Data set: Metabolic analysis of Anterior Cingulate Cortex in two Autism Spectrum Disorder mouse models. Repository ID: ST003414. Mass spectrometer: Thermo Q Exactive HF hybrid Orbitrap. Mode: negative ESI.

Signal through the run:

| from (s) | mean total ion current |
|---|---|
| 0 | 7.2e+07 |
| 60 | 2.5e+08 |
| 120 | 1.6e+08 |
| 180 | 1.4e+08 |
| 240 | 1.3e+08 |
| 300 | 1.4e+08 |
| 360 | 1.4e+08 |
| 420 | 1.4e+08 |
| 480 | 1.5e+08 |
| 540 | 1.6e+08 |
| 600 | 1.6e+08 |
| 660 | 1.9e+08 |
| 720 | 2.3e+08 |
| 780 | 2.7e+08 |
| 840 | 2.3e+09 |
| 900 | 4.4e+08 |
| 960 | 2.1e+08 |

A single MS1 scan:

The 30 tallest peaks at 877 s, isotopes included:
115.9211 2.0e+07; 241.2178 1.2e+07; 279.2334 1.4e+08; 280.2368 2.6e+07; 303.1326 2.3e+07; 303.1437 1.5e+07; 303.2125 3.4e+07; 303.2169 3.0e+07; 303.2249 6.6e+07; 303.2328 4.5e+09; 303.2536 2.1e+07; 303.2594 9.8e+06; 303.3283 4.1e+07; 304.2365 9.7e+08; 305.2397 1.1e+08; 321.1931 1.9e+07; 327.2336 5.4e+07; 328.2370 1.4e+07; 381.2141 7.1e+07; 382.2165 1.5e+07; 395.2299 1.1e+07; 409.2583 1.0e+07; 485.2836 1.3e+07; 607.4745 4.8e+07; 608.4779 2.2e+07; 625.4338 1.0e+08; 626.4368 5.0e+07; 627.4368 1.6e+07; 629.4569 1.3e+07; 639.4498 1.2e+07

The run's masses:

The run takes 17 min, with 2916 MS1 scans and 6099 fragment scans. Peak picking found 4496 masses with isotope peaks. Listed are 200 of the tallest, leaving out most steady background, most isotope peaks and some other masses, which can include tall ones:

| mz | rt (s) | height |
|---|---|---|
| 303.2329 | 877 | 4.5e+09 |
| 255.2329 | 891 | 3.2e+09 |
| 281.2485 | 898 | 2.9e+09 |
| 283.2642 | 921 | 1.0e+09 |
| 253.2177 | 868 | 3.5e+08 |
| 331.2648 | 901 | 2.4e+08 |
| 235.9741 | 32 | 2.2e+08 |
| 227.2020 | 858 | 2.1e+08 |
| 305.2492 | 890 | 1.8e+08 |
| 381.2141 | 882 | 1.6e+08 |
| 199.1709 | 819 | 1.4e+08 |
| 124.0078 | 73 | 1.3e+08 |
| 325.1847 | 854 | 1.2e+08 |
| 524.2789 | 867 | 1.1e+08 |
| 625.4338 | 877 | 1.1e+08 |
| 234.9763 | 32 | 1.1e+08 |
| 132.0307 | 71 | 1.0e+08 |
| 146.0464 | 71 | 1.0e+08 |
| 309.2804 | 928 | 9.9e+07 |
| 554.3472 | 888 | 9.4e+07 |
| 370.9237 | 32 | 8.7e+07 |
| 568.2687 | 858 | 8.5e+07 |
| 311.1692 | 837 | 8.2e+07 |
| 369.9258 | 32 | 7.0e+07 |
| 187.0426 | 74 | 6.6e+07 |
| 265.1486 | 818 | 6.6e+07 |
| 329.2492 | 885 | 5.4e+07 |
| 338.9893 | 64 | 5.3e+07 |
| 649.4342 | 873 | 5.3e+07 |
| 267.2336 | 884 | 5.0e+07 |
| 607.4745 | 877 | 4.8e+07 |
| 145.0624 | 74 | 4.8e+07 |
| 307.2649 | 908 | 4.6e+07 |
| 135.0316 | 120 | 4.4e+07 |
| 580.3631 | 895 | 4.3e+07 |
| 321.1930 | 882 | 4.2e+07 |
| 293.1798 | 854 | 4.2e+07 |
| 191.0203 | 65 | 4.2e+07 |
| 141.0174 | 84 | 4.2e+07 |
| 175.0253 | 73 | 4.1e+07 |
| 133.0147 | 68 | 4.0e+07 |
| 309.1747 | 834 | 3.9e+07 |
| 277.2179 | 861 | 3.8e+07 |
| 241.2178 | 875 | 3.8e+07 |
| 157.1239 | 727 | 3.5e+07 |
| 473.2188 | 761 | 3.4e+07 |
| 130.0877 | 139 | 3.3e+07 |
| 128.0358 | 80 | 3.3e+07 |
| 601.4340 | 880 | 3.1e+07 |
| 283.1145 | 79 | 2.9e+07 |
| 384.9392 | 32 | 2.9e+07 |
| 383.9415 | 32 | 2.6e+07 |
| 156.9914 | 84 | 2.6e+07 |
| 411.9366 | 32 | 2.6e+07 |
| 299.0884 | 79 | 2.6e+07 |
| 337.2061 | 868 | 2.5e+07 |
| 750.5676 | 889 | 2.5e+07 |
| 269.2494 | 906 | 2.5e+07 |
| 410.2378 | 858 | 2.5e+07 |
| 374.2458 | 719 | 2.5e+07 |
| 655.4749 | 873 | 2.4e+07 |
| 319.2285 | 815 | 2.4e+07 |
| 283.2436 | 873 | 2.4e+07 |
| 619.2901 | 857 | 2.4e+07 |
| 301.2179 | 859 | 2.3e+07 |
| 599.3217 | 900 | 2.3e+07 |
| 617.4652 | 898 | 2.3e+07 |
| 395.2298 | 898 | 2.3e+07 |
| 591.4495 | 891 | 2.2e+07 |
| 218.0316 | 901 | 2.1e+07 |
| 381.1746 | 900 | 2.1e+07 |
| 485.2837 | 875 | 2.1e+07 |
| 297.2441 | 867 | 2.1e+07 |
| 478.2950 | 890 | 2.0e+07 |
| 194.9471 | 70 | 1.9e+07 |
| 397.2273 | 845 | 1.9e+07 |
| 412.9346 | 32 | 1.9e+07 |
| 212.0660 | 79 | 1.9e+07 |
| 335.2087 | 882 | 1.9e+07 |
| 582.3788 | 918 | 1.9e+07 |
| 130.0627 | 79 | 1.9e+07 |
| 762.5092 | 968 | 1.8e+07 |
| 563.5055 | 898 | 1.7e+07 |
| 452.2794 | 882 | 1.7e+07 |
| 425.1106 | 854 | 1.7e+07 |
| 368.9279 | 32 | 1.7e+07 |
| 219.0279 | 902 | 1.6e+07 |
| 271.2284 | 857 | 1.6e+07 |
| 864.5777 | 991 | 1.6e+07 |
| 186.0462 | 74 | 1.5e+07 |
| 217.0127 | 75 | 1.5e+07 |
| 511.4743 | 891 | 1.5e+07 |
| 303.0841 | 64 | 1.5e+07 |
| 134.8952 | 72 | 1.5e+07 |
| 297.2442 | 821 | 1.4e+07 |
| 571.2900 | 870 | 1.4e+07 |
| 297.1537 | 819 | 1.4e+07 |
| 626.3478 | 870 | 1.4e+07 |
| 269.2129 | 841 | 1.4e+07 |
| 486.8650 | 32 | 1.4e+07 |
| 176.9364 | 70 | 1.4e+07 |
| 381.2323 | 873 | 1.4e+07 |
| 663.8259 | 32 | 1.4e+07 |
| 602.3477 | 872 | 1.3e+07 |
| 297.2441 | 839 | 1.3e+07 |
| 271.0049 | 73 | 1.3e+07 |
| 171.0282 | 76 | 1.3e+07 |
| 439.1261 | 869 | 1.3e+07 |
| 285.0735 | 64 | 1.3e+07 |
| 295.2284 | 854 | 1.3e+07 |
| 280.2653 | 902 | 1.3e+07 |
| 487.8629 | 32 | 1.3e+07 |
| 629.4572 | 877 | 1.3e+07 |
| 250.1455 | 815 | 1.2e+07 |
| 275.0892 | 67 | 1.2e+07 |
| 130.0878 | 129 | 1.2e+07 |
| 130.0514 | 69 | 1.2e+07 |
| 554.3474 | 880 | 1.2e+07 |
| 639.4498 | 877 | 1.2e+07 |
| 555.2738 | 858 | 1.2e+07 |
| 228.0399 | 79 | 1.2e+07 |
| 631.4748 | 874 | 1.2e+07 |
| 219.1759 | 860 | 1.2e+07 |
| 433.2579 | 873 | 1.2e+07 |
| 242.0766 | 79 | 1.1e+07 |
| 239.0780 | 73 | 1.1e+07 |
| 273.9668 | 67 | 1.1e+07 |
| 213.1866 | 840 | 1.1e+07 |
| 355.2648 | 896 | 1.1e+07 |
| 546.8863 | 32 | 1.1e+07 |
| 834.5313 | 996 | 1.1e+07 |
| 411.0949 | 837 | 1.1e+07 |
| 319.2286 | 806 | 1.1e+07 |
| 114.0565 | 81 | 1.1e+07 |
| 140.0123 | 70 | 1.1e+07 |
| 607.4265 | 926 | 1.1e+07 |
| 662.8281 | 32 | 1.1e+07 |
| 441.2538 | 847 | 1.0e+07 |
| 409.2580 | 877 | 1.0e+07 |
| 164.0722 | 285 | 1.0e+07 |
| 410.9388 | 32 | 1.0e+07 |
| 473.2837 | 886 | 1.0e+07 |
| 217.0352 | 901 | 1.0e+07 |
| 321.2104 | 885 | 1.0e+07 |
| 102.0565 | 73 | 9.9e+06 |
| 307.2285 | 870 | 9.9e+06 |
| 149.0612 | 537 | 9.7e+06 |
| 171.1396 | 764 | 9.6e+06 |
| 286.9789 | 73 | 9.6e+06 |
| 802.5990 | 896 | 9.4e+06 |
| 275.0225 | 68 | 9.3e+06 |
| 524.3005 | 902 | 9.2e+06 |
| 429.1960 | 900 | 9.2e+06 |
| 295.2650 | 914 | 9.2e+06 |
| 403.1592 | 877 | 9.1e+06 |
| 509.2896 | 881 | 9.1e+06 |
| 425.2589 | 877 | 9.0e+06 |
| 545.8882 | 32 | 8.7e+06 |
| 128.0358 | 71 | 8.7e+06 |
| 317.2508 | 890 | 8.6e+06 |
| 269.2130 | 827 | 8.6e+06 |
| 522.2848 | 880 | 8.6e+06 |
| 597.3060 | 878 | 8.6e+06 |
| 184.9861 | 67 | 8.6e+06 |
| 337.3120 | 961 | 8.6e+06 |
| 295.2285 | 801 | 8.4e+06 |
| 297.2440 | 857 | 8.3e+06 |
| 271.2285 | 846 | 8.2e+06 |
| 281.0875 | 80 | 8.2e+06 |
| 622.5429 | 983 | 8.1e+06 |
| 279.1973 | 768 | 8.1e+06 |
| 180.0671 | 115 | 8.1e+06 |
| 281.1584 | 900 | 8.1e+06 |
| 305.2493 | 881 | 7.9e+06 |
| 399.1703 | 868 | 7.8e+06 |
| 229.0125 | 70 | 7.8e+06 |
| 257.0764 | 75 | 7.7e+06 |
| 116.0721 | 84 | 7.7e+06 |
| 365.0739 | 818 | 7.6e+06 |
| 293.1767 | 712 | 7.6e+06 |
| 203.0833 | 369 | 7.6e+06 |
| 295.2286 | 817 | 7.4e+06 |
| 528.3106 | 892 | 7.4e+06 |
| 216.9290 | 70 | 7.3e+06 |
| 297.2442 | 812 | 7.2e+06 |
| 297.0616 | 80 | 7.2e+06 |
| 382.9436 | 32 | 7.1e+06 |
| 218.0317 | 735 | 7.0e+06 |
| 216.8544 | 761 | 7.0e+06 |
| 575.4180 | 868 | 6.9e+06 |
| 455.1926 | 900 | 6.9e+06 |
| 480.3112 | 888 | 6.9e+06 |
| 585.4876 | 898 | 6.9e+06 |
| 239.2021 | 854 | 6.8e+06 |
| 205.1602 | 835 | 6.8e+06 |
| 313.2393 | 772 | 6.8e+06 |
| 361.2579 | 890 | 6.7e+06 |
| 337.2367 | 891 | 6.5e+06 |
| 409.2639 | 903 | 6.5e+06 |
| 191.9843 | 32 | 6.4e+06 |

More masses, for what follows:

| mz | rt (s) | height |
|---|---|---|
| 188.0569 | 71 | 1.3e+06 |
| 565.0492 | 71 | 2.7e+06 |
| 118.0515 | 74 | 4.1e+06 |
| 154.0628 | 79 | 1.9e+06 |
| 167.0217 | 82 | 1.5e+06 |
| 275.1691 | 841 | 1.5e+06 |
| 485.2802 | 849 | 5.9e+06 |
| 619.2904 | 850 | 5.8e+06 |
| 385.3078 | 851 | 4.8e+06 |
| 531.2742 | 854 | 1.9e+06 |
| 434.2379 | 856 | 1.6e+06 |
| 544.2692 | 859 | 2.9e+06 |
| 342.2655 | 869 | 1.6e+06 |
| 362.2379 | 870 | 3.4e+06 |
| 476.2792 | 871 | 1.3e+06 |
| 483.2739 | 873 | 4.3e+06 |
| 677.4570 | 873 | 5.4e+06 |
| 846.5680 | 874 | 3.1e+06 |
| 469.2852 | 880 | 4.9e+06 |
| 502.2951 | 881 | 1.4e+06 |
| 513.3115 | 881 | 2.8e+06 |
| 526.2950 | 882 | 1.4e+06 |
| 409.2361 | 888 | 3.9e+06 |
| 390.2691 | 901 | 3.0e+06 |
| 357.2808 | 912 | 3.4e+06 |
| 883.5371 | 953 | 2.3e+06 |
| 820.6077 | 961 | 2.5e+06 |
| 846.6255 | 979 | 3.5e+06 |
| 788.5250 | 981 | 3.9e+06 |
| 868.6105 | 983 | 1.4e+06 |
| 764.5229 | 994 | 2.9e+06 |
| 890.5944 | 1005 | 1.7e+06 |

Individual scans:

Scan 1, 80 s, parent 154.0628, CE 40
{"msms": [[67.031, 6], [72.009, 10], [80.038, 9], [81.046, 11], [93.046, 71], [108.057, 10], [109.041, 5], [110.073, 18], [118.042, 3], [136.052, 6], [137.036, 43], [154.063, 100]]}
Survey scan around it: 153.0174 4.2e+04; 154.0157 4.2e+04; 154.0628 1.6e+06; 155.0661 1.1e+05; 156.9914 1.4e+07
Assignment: [M-H]- of histidine (C6H9N3O2); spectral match. NC(Cc1c[nH]cn1)C(=O)O. Compound class: Organic acids and derivatives > Carboxylic acids and derivatives.
Peak assignments: m/z 67.031 C3H3N2- (C3H5NO2 lost) | m/z 72.009 C2H2NO2- (C4H6N2 lost) | m/z 80.038 C4H4N2-• | m/z 81.046 C4H5N2- (piece *Cc1c[nH]cn1) | m/z 93.046 C5H5N2- (CH3NO2 lost) | m/z 108.057 C5H6N3- (CH2O2 lost) | m/z 109.041 C5H5N2O- (CH3NO lost) | m/z 110.073 C5H8N3- (CO2 lost) | m/z 118.042 C6H4N3- (2 H2O lost) | m/z 136.052 C6H6N3O- (H2O lost) | m/z 137.036 C6H5N2O2- (NH3 lost) | m/z 154.063 C6H8N3O2- precursor

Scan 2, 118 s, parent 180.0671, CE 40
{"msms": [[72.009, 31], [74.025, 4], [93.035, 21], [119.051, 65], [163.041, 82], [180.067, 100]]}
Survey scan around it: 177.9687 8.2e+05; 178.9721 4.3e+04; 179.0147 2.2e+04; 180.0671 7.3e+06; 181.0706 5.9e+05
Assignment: Tyrosine, C9H11NO3, [M-H]-, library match (level 2). SMILES NC(Cc1ccc(O)cc1)C(=O)O. Belongs to Organic acids and derivatives > Carboxylic acids and derivatives.
Peak assignments: m/z 72.009 C2H2NO2- (C7H8O lost) | m/z 74.025 C2H4NO2- glycinate | m/z 93.035 C6H5O- (piece *c1ccc(O)cc1) | m/z 119.051 C8H7O- (CH3NO2 lost) | m/z 163.041 C9H7O3- (NH3 lost) | m/z 180.067 C9H10NO3- precursor

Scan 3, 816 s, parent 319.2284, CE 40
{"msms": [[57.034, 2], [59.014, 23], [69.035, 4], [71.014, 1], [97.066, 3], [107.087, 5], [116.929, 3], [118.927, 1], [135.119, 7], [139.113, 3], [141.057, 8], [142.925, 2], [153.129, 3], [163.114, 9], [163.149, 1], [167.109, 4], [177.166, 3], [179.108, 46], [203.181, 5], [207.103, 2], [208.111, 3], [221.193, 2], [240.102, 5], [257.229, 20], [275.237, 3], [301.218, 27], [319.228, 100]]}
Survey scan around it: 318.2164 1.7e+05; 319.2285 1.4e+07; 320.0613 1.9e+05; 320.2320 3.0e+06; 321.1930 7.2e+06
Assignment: FA 20:4;O, C20H32O3, [M-H]- (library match). Compound class: fatty acid.
Peak assignments: m/z 59.014 C2H3O2- | m/z 69.035 C4H5O- | m/z 107.087 C8H11- | m/z 135.119 C10H15- (C10H16O3 lost) | m/z 139.113 C9H15O- (C11H16O2 lost) | m/z 153.129 C10H17O- (C10H14O2 lost) | m/z 163.114 C11H15O- (C9H16O2 lost) | m/z 163.149 C12H19- (C8H12O3 lost) | m/z 179.108 C11H15O2- (C9H16O lost) | m/z 203.181 C15H23- (C5H8O3 lost) | m/z 207.103 C12H15O3- (C8H16 lost) | m/z 257.229 C19H29- (CH2O3 lost) | m/z 301.218 C20H29O2- (H2O lost) | m/z 319.228 C20H31O3- precursor

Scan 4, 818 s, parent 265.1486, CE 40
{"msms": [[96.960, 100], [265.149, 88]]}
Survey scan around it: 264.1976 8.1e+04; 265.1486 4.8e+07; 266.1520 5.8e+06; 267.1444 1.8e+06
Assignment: [M-H]- of C12H26O4S; probably Dodecyl sulfate, CCCCCCCCCCCCOS(=O)(=O)O or a near isomer. Confidence 0.79.
Peak assignments: m/z 96.960 HO4S- (C12H24 lost) | m/z 265.149 C12H25O4S- precursor

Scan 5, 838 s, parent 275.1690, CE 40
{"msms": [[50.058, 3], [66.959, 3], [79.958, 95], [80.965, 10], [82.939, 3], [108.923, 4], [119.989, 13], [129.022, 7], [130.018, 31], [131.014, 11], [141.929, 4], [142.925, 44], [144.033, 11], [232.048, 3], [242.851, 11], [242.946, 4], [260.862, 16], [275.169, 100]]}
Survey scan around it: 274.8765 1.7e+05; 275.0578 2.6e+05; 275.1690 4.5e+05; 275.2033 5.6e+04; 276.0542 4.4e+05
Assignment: [M-H]- of C14H28O3S; a weak lead is tetradec-1-ene-1-sulfonic acid, CCCCCCCCCCCCC=CS(=O)(=O)O or something close to it. The spectrum may be mixed.

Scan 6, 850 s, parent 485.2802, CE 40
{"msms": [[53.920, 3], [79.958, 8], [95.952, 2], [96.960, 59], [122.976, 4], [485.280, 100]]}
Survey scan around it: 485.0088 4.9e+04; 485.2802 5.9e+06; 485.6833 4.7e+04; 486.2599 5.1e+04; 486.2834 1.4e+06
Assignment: [M-H]- of C22H46O9S; a weak lead is C12-alkyl-5-ethoxy-sulfate, CCCCCCCCCCCCOCCOCCOCCOCCOCCOS(=O)(=O)O or something close to it. Confidence 0.51.
Peak assignments: m/z 96.960 HO4S- | m/z 122.976 C2H3O4S- | m/z 485.280 C22H45O9S- precursor

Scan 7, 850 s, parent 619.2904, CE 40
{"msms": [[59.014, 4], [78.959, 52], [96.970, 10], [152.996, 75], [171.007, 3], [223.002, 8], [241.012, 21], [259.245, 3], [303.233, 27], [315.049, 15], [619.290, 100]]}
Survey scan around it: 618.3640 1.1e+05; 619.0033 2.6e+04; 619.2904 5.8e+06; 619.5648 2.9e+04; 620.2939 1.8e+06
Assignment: [M-H]- of LPI 20:4, C29H49O12P (rule-based lipid annotation).
Peak assignments: m/z 59.014 C2H3O2- | m/z 78.959 O3P- | m/z 96.970 H2O4P- | m/z 152.996 C3H6O5P- | m/z 171.007 C3H8O6P- | m/z 223.002 C6H8O7P- | m/z 241.012 C6H10O8P- | m/z 303.233 C20H31O2- | m/z 315.049 C9H16O10P- | m/z 619.290 C29H48O12P- precursor

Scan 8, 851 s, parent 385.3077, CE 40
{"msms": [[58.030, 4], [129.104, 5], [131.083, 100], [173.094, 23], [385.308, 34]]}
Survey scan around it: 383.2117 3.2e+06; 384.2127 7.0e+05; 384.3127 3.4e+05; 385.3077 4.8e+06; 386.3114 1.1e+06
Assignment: [M-H]- of C21H42N2O4; probably 3-hydroxyhexadecanoyl ornithine, CCCCCCCCCCCCCC(O)CC(=O)NC(CCCN)C(=O)O or a near isomer. Confidence 0.83.
Peak assignments: m/z 58.030 C2H4NO- | m/z 129.104 C6H13N2O- | m/z 131.083 C5H11N2O2- | m/z 173.094 C7H13N2O3- | m/z 385.308 C21H41N2O4- precursor
Ranked candidates for C21H42N2O4 [M-H]-: 3-hydroxyhexadecanoyl ornithine, CCCCCCCCCCCCCC(O)CC(=O)NC(CCCN)C(=O)O, p=0.50 | none of these, p=0.50

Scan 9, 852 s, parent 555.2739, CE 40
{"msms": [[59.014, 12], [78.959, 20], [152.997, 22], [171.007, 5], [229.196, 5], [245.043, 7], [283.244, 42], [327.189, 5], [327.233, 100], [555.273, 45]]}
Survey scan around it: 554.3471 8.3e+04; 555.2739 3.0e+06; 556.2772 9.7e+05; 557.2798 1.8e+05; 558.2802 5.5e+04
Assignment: Fragments are those of a lysophosphatidylglycerol. Mass fits LPG 22:6, C28H45O9P, as [M-H]-.
Peak assignments: m/z 59.014 C2H3O2- | m/z 78.959 O3P- | m/z 152.997 C3H6O5P- | m/z 171.007 C3H8O6P- | m/z 245.043 C6H14O8P- | m/z 283.244 C21H31- | m/z 327.233 C22H31O2- | m/z 555.273 C28H44O9P- precursor

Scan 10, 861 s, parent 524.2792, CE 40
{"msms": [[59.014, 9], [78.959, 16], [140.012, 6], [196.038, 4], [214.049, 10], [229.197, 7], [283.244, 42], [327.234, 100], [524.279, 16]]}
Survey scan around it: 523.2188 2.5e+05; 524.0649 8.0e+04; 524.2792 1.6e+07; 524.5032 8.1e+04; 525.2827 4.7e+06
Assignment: lysophosphatidylethanolamine; LPE 22:6; C27H44NO7P; [M-H]-.
Peak assignments: m/z 59.014 C2H3O2- | m/z 78.959 O3P- | m/z 140.012 C2H7NO4P- | m/z 214.049 C5H13NO6P- | m/z 229.197 C17H25- | m/z 283.244 C21H31- | m/z 327.234 C22H31O2- (C5H12NO5P lost) | m/z 524.279 C27H43NO7P- precursor

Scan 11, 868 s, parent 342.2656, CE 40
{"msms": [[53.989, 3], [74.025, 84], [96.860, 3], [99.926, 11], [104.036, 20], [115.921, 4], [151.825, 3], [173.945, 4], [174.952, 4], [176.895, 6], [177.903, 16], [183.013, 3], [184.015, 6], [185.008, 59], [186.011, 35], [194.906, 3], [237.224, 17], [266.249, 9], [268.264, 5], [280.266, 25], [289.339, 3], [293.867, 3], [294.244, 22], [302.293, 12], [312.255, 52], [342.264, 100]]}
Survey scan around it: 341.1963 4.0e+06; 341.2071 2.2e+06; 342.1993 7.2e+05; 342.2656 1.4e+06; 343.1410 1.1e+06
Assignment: [M-H]- of C19H37NO4; probably Ser-C16:0, CCCCCCCCCCCCCCCC(=O)NC(CO)C(=O)O or a near isomer. Confidence 0.73. Class: Carboxylic acids and derivatives.
Peak assignments: m/z 74.025 C2H4NO2- | m/z 104.036 C3H6NO3- | m/z 237.224 C16H29O- (C3H7NO3 lost) | m/z 266.249 C17H32NO- (C2H4O3 lost) | m/z 268.264 C17H34NO- (C2H2O3 lost) | m/z 280.266 C18H34NO- (CH2O3 lost) | m/z 294.244 C18H32NO2- (CH4O2 lost) | m/z 312.255 C18H34NO3- (CH2O lost) | m/z 342.264 C19H36NO4- precursor

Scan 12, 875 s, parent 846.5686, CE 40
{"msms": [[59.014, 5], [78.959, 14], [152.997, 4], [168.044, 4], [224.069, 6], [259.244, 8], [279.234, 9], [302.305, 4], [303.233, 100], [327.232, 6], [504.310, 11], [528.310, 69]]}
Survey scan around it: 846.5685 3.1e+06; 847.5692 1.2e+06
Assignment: Probably PC 40:7;O, C48H82NO9P, as [M-H]-. Confidence 0.77.
Peak assignments: m/z 59.014 C2H3O2- | m/z 78.959 O3P- | m/z 224.069 C7H15NO5P- | m/z 259.244 C19H31- | m/z 279.234 C18H31O2- | m/z 303.233 C20H31O2- | m/z 327.232 C15H36O5P- | m/z 504.310 C25H47NO7P- | m/z 528.310 C27H47NO7P-

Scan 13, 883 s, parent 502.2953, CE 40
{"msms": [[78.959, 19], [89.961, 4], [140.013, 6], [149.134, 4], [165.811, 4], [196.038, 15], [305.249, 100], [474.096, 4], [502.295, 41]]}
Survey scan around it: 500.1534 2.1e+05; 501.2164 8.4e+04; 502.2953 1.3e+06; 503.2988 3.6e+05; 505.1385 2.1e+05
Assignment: Fragments are those of a lysophosphatidylethanolamine. Mass fits LPE 20:3, C25H46NO7P, as [M-H]-.
Peak assignments: m/z 78.959 O3P- | m/z 140.013 C2H7NO4P- | m/z 149.134 C11H17- | m/z 196.038 C5H11NO5P- | m/z 305.249 C20H33O2- (C5H12NO5P lost) | m/z 502.295 C25H45NO7P- precursor

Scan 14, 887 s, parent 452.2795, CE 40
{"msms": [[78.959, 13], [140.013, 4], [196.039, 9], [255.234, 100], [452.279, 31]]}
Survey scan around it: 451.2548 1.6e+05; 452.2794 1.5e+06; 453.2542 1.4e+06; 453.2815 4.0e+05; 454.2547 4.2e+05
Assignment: Level 3: LPE 16:0 | C21H44NO7P | [M-H]-. The spectrum gives chain length, not branching or attachment site.
Peak assignments: m/z 78.959 O3P- | m/z 196.039 C5H11NO5P- | m/z 255.234 C16H31O2- (C5H12NO5P lost) | m/z 452.279 C21H43NO7P- precursor

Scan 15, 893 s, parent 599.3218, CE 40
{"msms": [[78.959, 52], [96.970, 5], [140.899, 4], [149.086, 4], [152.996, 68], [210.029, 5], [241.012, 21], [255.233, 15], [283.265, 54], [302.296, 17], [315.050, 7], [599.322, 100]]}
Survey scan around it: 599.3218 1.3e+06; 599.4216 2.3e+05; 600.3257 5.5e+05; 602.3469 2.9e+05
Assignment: LPI 18:0, C27H53O12P, [M-H]-; lysophosphatidylinositol by its class-specific fragments.
Peak assignments: m/z 78.959 O3P- | m/z 96.970 H2O4P- | m/z 152.996 C3H6O5P- | m/z 241.012 C6H10O8P- | m/z 255.233 C16H31O2- | m/z 283.265 C18H35O2- | m/z 315.050 C9H16O10P- | m/z 599.322 C27H52O12P- precursor

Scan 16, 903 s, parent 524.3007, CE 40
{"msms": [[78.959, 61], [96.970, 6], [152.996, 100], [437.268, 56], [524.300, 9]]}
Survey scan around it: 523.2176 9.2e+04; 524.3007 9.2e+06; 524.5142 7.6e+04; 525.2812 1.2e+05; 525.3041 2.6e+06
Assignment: C24H48NO9P, seen as [M-H]-: LPS 18:0. Branching and the place of the chain on the backbone are not determined. Compound class: lysophosphatidylserine.
Peak assignments: m/z 78.959 O3P- | m/z 152.996 C3H6O5P- | m/z 437.268 C21H42O7P- (C3H5NO2 lost) | m/z 524.300 C24H47NO9P- precursor

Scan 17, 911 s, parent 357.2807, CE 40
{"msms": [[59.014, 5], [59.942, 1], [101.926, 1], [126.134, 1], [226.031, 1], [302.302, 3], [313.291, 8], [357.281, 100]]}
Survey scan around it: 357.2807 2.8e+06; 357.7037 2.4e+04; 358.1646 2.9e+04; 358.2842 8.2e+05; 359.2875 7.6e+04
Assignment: A weak lead: FA 24:5, C24H38O2, [M-H]-. Confidence 0.61.
Peak assignments: m/z 59.014 C2H3O2- | m/z 313.291 C23H37- (CO2 lost) | m/z 357.281 C24H37O2- precursor

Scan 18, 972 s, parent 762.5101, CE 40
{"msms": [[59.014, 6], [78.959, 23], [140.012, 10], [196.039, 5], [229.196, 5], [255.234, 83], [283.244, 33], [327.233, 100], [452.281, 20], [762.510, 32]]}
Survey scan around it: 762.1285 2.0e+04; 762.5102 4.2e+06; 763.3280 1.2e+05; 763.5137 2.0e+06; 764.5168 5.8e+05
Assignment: Lipid: PE 16:0_22:6 (C43H74NO8P, [M-H]-).
Peak assignments: m/z 59.014 C2H3O2- | m/z 78.959 O3P- | m/z 140.012 C2H7NO4P- | m/z 196.039 C5H11NO5P- | m/z 229.196 C17H25- | m/z 255.234 C16H31O2- | m/z 283.244 C21H31- | m/z 327.233 C22H31O2- | m/z 762.510 C43H73NO8P- precursor

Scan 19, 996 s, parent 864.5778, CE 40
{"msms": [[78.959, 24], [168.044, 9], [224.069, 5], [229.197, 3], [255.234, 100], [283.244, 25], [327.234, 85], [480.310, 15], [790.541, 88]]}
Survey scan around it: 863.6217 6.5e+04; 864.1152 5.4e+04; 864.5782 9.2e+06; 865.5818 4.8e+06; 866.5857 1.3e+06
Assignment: PC 16:0_22:6, C46H80NO8P, [M+CH3COO]-; phosphatidylcholine by its class-specific fragments.
Peak assignments: m/z 78.959 O3P- | m/z 168.044 C4H11NO4P- | m/z 224.069 C7H15NO5P- | m/z 255.234 C16H31O2- | m/z 283.244 C21H31- | m/z 327.234 C22H31O2- | m/z 480.310 C23H47NO7P- | m/z 790.541 C45H77NO8P- (C3H6O2 lost)

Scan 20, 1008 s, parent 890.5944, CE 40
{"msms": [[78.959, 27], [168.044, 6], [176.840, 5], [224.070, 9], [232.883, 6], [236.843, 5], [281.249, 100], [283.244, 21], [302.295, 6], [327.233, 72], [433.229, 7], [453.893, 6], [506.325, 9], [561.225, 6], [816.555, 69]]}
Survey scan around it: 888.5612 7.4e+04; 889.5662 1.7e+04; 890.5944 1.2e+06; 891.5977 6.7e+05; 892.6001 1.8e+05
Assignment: Fragments are those of a phosphatidylcholine. Mass fits PC 18:1_22:6, C48H82NO8P, as [M+CH3COO]-. Chain lengths come from the fragments; sn-positions and double-bond positions are open.
Peak assignments: m/z 78.959 O3P- | m/z 168.044 C4H11NO4P- | m/z 224.070 C7H15NO5P- | m/z 281.249 C18H33O2- | m/z 283.244 C21H31- | m/z 327.233 C22H31O2- | m/z 816.555 C47H79NO8P- (C3H6O2 lost)

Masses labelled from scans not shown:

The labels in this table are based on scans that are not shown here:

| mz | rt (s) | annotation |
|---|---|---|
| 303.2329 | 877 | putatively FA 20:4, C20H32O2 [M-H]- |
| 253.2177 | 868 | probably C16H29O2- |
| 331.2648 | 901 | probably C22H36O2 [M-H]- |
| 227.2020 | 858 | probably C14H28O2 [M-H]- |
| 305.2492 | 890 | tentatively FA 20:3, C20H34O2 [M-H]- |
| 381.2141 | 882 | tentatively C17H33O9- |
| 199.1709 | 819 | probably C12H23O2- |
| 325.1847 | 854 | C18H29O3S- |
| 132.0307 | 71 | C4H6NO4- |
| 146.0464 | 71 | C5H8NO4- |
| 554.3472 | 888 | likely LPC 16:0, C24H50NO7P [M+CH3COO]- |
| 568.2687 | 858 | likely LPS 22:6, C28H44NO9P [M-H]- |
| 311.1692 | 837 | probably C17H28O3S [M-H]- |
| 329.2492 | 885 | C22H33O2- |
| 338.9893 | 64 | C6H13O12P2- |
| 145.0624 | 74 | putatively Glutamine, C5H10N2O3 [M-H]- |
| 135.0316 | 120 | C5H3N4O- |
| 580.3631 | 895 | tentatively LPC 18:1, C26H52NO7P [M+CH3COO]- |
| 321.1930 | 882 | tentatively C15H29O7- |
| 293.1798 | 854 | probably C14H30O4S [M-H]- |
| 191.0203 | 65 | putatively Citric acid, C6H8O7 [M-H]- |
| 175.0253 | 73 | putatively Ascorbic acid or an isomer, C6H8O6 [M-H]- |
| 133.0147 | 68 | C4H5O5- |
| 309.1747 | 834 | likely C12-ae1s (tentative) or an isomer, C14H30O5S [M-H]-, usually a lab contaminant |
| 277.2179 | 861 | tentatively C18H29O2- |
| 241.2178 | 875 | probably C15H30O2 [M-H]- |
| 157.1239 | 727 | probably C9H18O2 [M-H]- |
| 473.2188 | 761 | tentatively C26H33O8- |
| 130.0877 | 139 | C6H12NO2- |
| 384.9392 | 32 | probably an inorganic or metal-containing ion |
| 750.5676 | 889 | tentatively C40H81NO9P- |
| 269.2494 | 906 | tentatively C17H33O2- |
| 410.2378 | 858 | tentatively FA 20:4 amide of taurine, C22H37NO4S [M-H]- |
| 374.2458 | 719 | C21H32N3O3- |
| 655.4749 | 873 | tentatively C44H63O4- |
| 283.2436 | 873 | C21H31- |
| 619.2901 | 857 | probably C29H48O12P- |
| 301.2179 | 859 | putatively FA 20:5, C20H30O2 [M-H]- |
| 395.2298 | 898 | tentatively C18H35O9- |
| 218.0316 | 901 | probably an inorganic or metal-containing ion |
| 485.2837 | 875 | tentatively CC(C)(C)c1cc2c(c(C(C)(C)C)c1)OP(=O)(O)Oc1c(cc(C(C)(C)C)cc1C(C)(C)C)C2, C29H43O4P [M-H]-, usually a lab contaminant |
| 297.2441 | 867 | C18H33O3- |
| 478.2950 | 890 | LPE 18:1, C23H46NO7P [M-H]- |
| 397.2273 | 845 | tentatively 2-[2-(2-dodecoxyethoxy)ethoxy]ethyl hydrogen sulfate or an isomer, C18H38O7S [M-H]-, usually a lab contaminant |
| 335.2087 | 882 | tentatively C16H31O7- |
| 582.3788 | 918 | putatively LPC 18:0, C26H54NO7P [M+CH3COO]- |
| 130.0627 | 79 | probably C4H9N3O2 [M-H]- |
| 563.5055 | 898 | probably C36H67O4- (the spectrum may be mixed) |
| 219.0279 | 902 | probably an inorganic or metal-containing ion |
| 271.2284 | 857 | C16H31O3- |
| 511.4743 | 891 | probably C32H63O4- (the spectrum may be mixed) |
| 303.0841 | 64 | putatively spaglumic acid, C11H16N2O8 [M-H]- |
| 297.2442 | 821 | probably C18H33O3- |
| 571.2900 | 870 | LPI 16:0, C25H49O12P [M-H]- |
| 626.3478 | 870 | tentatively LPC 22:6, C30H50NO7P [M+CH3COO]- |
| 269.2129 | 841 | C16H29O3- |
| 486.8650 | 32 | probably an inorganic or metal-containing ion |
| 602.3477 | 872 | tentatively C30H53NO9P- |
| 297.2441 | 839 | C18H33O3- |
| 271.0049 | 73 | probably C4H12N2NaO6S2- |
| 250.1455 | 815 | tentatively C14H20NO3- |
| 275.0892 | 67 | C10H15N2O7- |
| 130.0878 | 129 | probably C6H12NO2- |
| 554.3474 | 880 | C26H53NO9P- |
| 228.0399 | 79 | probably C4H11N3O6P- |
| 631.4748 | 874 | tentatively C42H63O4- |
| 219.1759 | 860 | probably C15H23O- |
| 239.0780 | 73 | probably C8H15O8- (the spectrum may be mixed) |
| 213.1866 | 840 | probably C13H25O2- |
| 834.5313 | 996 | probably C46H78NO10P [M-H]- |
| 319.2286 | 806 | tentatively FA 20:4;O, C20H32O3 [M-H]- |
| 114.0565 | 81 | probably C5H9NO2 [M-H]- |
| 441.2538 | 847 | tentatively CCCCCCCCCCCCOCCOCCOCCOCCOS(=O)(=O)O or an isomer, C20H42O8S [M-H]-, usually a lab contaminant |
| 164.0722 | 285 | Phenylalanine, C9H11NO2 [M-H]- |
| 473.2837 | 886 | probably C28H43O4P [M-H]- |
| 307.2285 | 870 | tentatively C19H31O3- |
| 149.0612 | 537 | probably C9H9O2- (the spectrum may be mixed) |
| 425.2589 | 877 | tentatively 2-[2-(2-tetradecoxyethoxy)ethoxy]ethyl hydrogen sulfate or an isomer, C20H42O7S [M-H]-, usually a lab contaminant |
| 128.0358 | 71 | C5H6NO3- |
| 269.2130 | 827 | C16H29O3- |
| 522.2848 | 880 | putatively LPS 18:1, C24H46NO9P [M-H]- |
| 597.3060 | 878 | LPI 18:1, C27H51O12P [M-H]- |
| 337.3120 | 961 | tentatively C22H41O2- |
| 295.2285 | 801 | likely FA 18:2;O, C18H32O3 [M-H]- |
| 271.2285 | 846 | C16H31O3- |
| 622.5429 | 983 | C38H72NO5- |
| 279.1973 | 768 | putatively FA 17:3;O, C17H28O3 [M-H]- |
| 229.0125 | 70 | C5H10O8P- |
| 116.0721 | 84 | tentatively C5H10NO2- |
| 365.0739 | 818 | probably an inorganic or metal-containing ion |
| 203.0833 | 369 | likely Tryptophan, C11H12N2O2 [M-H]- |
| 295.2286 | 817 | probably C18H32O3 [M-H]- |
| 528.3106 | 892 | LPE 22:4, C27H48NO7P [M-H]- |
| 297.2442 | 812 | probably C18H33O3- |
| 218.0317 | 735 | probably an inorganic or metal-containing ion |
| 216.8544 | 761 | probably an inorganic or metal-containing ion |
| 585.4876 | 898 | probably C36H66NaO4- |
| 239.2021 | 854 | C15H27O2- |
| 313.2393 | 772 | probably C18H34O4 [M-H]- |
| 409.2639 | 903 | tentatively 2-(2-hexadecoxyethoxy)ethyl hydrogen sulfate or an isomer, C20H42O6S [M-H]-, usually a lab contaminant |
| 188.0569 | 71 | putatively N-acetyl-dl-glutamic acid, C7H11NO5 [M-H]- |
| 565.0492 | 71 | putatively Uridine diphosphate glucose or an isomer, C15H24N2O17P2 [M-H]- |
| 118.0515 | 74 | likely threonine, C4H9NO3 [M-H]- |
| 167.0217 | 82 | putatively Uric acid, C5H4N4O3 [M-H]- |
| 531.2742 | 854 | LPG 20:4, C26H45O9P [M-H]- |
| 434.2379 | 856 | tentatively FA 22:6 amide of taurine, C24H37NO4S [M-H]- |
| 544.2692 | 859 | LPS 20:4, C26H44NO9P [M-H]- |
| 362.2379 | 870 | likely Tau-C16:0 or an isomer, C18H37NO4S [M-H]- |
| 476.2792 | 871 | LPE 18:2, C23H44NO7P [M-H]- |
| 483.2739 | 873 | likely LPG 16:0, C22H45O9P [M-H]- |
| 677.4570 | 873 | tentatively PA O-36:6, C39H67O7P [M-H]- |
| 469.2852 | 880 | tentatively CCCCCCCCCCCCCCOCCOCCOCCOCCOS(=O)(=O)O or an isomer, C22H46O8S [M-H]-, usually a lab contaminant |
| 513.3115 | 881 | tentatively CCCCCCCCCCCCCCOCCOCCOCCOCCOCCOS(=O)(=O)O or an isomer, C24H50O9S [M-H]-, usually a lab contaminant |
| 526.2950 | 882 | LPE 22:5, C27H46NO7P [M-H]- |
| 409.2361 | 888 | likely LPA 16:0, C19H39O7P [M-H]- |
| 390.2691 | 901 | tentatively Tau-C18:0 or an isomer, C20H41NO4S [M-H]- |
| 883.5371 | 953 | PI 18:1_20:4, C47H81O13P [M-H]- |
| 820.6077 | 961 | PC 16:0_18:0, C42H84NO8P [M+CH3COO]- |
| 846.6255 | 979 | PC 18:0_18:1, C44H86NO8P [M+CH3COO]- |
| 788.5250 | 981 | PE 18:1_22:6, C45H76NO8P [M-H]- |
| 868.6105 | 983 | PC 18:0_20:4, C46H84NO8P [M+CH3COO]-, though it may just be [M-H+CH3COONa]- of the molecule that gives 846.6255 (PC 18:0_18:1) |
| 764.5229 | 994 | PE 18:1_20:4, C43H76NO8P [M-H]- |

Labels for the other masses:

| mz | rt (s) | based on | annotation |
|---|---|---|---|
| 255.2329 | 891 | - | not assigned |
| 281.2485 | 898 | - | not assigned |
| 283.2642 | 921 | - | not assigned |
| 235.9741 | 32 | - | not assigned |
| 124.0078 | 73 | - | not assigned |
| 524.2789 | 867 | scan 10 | LPE 22:6, C27H44NO7P [M-H]- |
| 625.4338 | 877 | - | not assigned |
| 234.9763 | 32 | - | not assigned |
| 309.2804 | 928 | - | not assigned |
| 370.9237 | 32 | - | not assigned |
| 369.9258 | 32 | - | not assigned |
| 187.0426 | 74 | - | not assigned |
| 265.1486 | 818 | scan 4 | likely Dodecyl sulfate or an isomer, C12H26O4S [M-H]-, usually a lab contaminant |
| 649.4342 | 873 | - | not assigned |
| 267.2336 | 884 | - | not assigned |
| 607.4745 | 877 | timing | probably [2M-H]- of the molecule that gives 303.2329 (putatively FA 20:4) |
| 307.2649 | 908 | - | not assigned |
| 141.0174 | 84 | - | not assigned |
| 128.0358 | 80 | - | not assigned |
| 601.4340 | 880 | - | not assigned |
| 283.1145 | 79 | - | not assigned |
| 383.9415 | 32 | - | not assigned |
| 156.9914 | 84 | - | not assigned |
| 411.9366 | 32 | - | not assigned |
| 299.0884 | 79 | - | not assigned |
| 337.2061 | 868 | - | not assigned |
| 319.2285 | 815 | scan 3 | putatively FA 20:4;O, C20H32O3 [M-H]- |
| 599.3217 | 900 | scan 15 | LPI 18:0, C27H53O12P [M-H]- |
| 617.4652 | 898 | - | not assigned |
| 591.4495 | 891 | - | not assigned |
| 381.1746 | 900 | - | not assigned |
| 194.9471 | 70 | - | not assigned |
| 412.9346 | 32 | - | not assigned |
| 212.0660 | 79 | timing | probably [M-H+CH3COONa]- of the molecule that gives 130.0627 (C4H9N3O2) |
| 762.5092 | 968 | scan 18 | PE 16:0_22:6, C43H74NO8P [M-H]- |
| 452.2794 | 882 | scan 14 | LPE 16:0, C21H44NO7P [M-H]- |
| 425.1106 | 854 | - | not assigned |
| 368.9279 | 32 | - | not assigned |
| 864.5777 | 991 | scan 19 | PC 16:0_22:6, C46H80NO8P [M+CH3COO]- |
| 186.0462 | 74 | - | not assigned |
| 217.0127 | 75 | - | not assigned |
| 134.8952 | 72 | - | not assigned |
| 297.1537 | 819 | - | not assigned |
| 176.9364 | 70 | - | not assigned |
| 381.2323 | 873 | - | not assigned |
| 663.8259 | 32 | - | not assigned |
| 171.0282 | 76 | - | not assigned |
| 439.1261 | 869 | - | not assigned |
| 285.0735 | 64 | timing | probably [M-H-H2O]- of the molecule that gives 303.0841 (putatively spaglumic acid) |
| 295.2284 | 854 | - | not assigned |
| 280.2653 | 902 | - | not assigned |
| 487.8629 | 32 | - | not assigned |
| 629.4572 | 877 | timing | probably [2M+Na-2H]- of the molecule that gives 303.2329 (putatively FA 20:4) |
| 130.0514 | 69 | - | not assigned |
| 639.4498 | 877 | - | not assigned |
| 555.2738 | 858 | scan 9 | LPG 22:6, C28H45O9P [M-H]- |
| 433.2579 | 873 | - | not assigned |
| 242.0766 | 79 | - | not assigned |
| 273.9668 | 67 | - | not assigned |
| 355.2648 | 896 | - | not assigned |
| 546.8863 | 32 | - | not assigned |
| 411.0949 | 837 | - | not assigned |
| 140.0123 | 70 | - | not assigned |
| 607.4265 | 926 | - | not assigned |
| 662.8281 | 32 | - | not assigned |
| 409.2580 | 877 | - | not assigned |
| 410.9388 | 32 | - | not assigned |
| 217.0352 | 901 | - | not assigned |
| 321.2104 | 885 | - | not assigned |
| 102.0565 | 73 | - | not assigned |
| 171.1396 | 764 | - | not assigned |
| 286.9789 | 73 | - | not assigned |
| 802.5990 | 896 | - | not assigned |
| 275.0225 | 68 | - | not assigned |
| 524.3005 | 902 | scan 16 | putatively LPS 18:0, C24H48NO9P [M-H]- |
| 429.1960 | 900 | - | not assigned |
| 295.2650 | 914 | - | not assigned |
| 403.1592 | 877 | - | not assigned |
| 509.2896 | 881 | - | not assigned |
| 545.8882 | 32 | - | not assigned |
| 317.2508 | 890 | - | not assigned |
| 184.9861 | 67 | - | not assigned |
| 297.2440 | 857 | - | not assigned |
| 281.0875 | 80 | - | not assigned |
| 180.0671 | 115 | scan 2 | putatively Tyrosine, C9H11NO3 [M-H]- |
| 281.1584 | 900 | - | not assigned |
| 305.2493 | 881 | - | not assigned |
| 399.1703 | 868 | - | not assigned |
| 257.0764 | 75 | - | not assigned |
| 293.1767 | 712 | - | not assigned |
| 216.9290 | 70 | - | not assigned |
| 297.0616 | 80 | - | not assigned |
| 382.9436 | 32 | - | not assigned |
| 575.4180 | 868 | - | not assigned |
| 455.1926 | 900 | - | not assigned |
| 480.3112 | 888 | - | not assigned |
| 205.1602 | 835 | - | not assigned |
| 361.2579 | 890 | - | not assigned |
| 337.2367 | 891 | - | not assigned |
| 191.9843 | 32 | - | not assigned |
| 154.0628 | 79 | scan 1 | putatively histidine, C6H9N3O2 [M-H]- |
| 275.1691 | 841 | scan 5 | tentatively tetradec-1-ene-1-sulfonic acid or an isomer, C14H28O3S [M-H]- (the spectrum may be mixed), usually a lab contaminant |
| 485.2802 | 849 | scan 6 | tentatively C12-alkyl-5-ethoxy-sulfate or an isomer, C22H46O9S [M-H]-, usually a lab contaminant |
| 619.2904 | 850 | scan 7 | LPI 20:4, C29H49O12P [M-H]- |
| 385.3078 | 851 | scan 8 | likely 3-hydroxyhexadecanoyl ornithine or an isomer, C21H42N2O4 [M-H]- |
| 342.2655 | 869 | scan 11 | likely Ser-C16:0 or an isomer, C19H37NO4 [M-H]- |
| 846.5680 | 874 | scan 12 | likely PC 40:7;O, C48H82NO9P [M-H]- |
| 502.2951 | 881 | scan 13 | LPE 20:3, C25H46NO7P [M-H]- |
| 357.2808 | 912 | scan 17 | tentatively FA 24:5, C24H38O2 [M-H]- |
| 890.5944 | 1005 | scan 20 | PC 18:1_22:6, C48H82NO8P [M+CH3COO]- |

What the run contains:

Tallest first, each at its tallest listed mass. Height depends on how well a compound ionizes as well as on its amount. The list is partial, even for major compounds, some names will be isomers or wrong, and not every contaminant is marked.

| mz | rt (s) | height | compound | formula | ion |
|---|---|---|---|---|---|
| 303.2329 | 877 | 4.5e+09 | putatively FA 20:4 | C20H32O2 | [M-H]- |
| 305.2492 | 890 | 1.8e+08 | tentatively FA 20:3 | C20H34O2 | [M-H]- |
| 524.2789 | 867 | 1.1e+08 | LPE 22:6 | C27H44NO7P | [M-H]- |
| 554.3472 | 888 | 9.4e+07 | likely LPC 16:0 | C24H50NO7P | [M+CH3COO]- |
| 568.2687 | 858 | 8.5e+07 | likely LPS 22:6 | C28H44NO9P | [M-H]- |
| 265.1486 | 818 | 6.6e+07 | likely Dodecyl sulfate or an isomer, usually a lab contaminant | C12H26O4S | [M-H]- |
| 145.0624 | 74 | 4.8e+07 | putatively Glutamine | C5H10N2O3 | [M-H]- |
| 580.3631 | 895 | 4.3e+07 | tentatively LPC 18:1 | C26H52NO7P | [M+CH3COO]- |
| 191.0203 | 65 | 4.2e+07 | putatively Citric acid | C6H8O7 | [M-H]- |
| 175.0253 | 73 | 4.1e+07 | putatively Ascorbic acid or an isomer | C6H8O6 | [M-H]- |
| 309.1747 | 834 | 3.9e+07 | likely C12-ae1s (tentative) or an isomer, usually a lab contaminant | C14H30O5S | [M-H]- |
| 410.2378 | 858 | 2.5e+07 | tentatively FA 20:4 amide of taurine | C22H37NO4S | [M-H]- |
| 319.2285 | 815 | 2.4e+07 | putatively FA 20:4;O | C20H32O3 | [M-H]- |
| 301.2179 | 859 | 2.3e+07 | putatively FA 20:5 | C20H30O2 | [M-H]- |
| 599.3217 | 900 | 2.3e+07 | LPI 18:0 | C27H53O12P | [M-H]- |
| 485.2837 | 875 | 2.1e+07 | tentatively CC(C)(C)c1cc2c(c(C(C)(C)C)c1)OP(=O)(O)Oc1c(cc(C(C)(C)C)cc1C(C)(C)C)C2, usually a lab contaminant | C29H43O4P | [M-H]- |
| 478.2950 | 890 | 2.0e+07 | LPE 18:1 | C23H46NO7P | [M-H]- |
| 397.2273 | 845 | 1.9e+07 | tentatively 2-[2-(2-dodecoxyethoxy)ethoxy]ethyl hydrogen sulfate or an isomer, usually a lab contaminant | C18H38O7S | [M-H]- |
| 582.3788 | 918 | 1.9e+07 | putatively LPC 18:0 | C26H54NO7P | [M+CH3COO]- |
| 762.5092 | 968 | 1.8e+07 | PE 16:0_22:6 | C43H74NO8P | [M-H]- |
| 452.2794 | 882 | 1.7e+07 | LPE 16:0 | C21H44NO7P | [M-H]- |
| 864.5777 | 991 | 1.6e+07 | PC 16:0_22:6 | C46H80NO8P | [M+CH3COO]- |
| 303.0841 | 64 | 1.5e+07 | putatively spaglumic acid | C11H16N2O8 | [M-H]- |
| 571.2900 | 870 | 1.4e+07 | LPI 16:0 | C25H49O12P | [M-H]- |
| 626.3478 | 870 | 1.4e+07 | tentatively LPC 22:6 | C30H50NO7P | [M+CH3COO]- |
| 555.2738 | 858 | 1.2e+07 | LPG 22:6 | C28H45O9P | [M-H]- |
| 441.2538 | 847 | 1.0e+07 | tentatively CCCCCCCCCCCCOCCOCCOCCOCCOS(=O)(=O)O or an isomer, usually a lab contaminant | C20H42O8S | [M-H]- |
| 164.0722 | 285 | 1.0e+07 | Phenylalanine | C9H11NO2 | [M-H]- |
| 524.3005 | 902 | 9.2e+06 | putatively LPS 18:0 | C24H48NO9P | [M-H]- |
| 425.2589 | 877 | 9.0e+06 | tentatively 2-[2-(2-tetradecoxyethoxy)ethoxy]ethyl hydrogen sulfate or an isomer, usually a lab contaminant | C20H42O7S | [M-H]- |
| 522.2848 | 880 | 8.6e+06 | putatively LPS 18:1 | C24H46NO9P | [M-H]- |
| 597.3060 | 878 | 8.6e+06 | LPI 18:1 | C27H51O12P | [M-H]- |
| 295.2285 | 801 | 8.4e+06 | likely FA 18:2;O | C18H32O3 | [M-H]- |
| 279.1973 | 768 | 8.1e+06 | putatively FA 17:3;O | C17H28O3 | [M-H]- |
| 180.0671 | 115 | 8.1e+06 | putatively Tyrosine | C9H11NO3 | [M-H]- |
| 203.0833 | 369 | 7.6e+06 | likely Tryptophan | C11H12N2O2 | [M-H]- |
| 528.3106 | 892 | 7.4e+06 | LPE 22:4 | C27H48NO7P | [M-H]- |
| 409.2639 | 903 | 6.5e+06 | tentatively 2-(2-hexadecoxyethoxy)ethyl hydrogen sulfate or an isomer, usually a lab contaminant | C20H42O6S | [M-H]- |
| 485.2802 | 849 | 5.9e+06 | tentatively C12-alkyl-5-ethoxy-sulfate or an isomer, usually a lab contaminant | C22H46O9S | [M-H]- |
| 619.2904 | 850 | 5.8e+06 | LPI 20:4 | C29H49O12P | [M-H]- |
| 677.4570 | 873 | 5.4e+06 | tentatively PA O-36:6 | C39H67O7P | [M-H]- |
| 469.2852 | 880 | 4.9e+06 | tentatively CCCCCCCCCCCCCCOCCOCCOCCOCCOS(=O)(=O)O or an isomer, usually a lab contaminant | C22H46O8S | [M-H]- |
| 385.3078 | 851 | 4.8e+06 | likely 3-hydroxyhexadecanoyl ornithine or an isomer | C21H42N2O4 | [M-H]- |
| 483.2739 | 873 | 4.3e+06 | likely LPG 16:0 | C22H45O9P | [M-H]- |
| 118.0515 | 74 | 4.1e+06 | likely threonine | C4H9NO3 | [M-H]- |
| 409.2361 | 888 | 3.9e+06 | likely LPA 16:0 | C19H39O7P | [M-H]- |
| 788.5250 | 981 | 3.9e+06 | PE 18:1_22:6 | C45H76NO8P | [M-H]- |
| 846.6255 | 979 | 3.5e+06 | PC 18:0_18:1 | C44H86NO8P | [M+CH3COO]- |
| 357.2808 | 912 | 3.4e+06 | tentatively FA 24:5 | C24H38O2 | [M-H]- |
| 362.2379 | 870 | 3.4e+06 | likely Tau-C16:0 or an isomer | C18H37NO4S | [M-H]- |
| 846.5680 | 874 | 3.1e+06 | likely PC 40:7;O | C48H82NO9P | [M-H]- |
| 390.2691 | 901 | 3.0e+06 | tentatively Tau-C18:0 or an isomer | C20H41NO4S | [M-H]- |
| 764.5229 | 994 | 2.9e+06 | PE 18:1_20:4 | C43H76NO8P | [M-H]- |
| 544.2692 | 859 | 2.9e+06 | LPS 20:4 | C26H44NO9P | [M-H]- |
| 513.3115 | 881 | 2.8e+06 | tentatively CCCCCCCCCCCCCCOCCOCCOCCOCCOCCOS(=O)(=O)O or an isomer, usually a lab contaminant | C24H50O9S | [M-H]- |
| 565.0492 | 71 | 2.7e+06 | putatively Uridine diphosphate glucose or an isomer | C15H24N2O17P2 | [M-H]- |
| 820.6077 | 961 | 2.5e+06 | PC 16:0_18:0 | C42H84NO8P | [M+CH3COO]- |
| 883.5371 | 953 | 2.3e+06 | PI 18:1_20:4 | C47H81O13P | [M-H]- |
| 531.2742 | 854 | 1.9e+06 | LPG 20:4 | C26H45O9P | [M-H]- |
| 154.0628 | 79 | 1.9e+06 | putatively histidine | C6H9N3O2 | [M-H]- |
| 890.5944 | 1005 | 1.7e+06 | PC 18:1_22:6 | C48H82NO8P | [M+CH3COO]- |
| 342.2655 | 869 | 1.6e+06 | likely Ser-C16:0 or an isomer | C19H37NO4 | [M-H]- |
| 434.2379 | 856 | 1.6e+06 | tentatively FA 22:6 amide of taurine | C24H37NO4S | [M-H]- |
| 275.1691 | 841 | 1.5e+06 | tentatively tetradec-1-ene-1-sulfonic acid or an isomer (the spectrum may be mixed), usually a lab contaminant | C14H28O3S | [M-H]- |
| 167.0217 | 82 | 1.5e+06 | putatively Uric acid | C5H4N4O3 | [M-H]- |
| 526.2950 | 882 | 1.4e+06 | LPE 22:5 | C27H46NO7P | [M-H]- |
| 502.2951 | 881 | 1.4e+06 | LPE 20:3 | C25H46NO7P | [M-H]- |
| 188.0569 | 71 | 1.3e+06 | putatively N-acetyl-dl-glutamic acid | C7H11NO5 | [M-H]- |
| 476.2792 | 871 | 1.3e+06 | LPE 18:2 | C23H44NO7P | [M-H]- |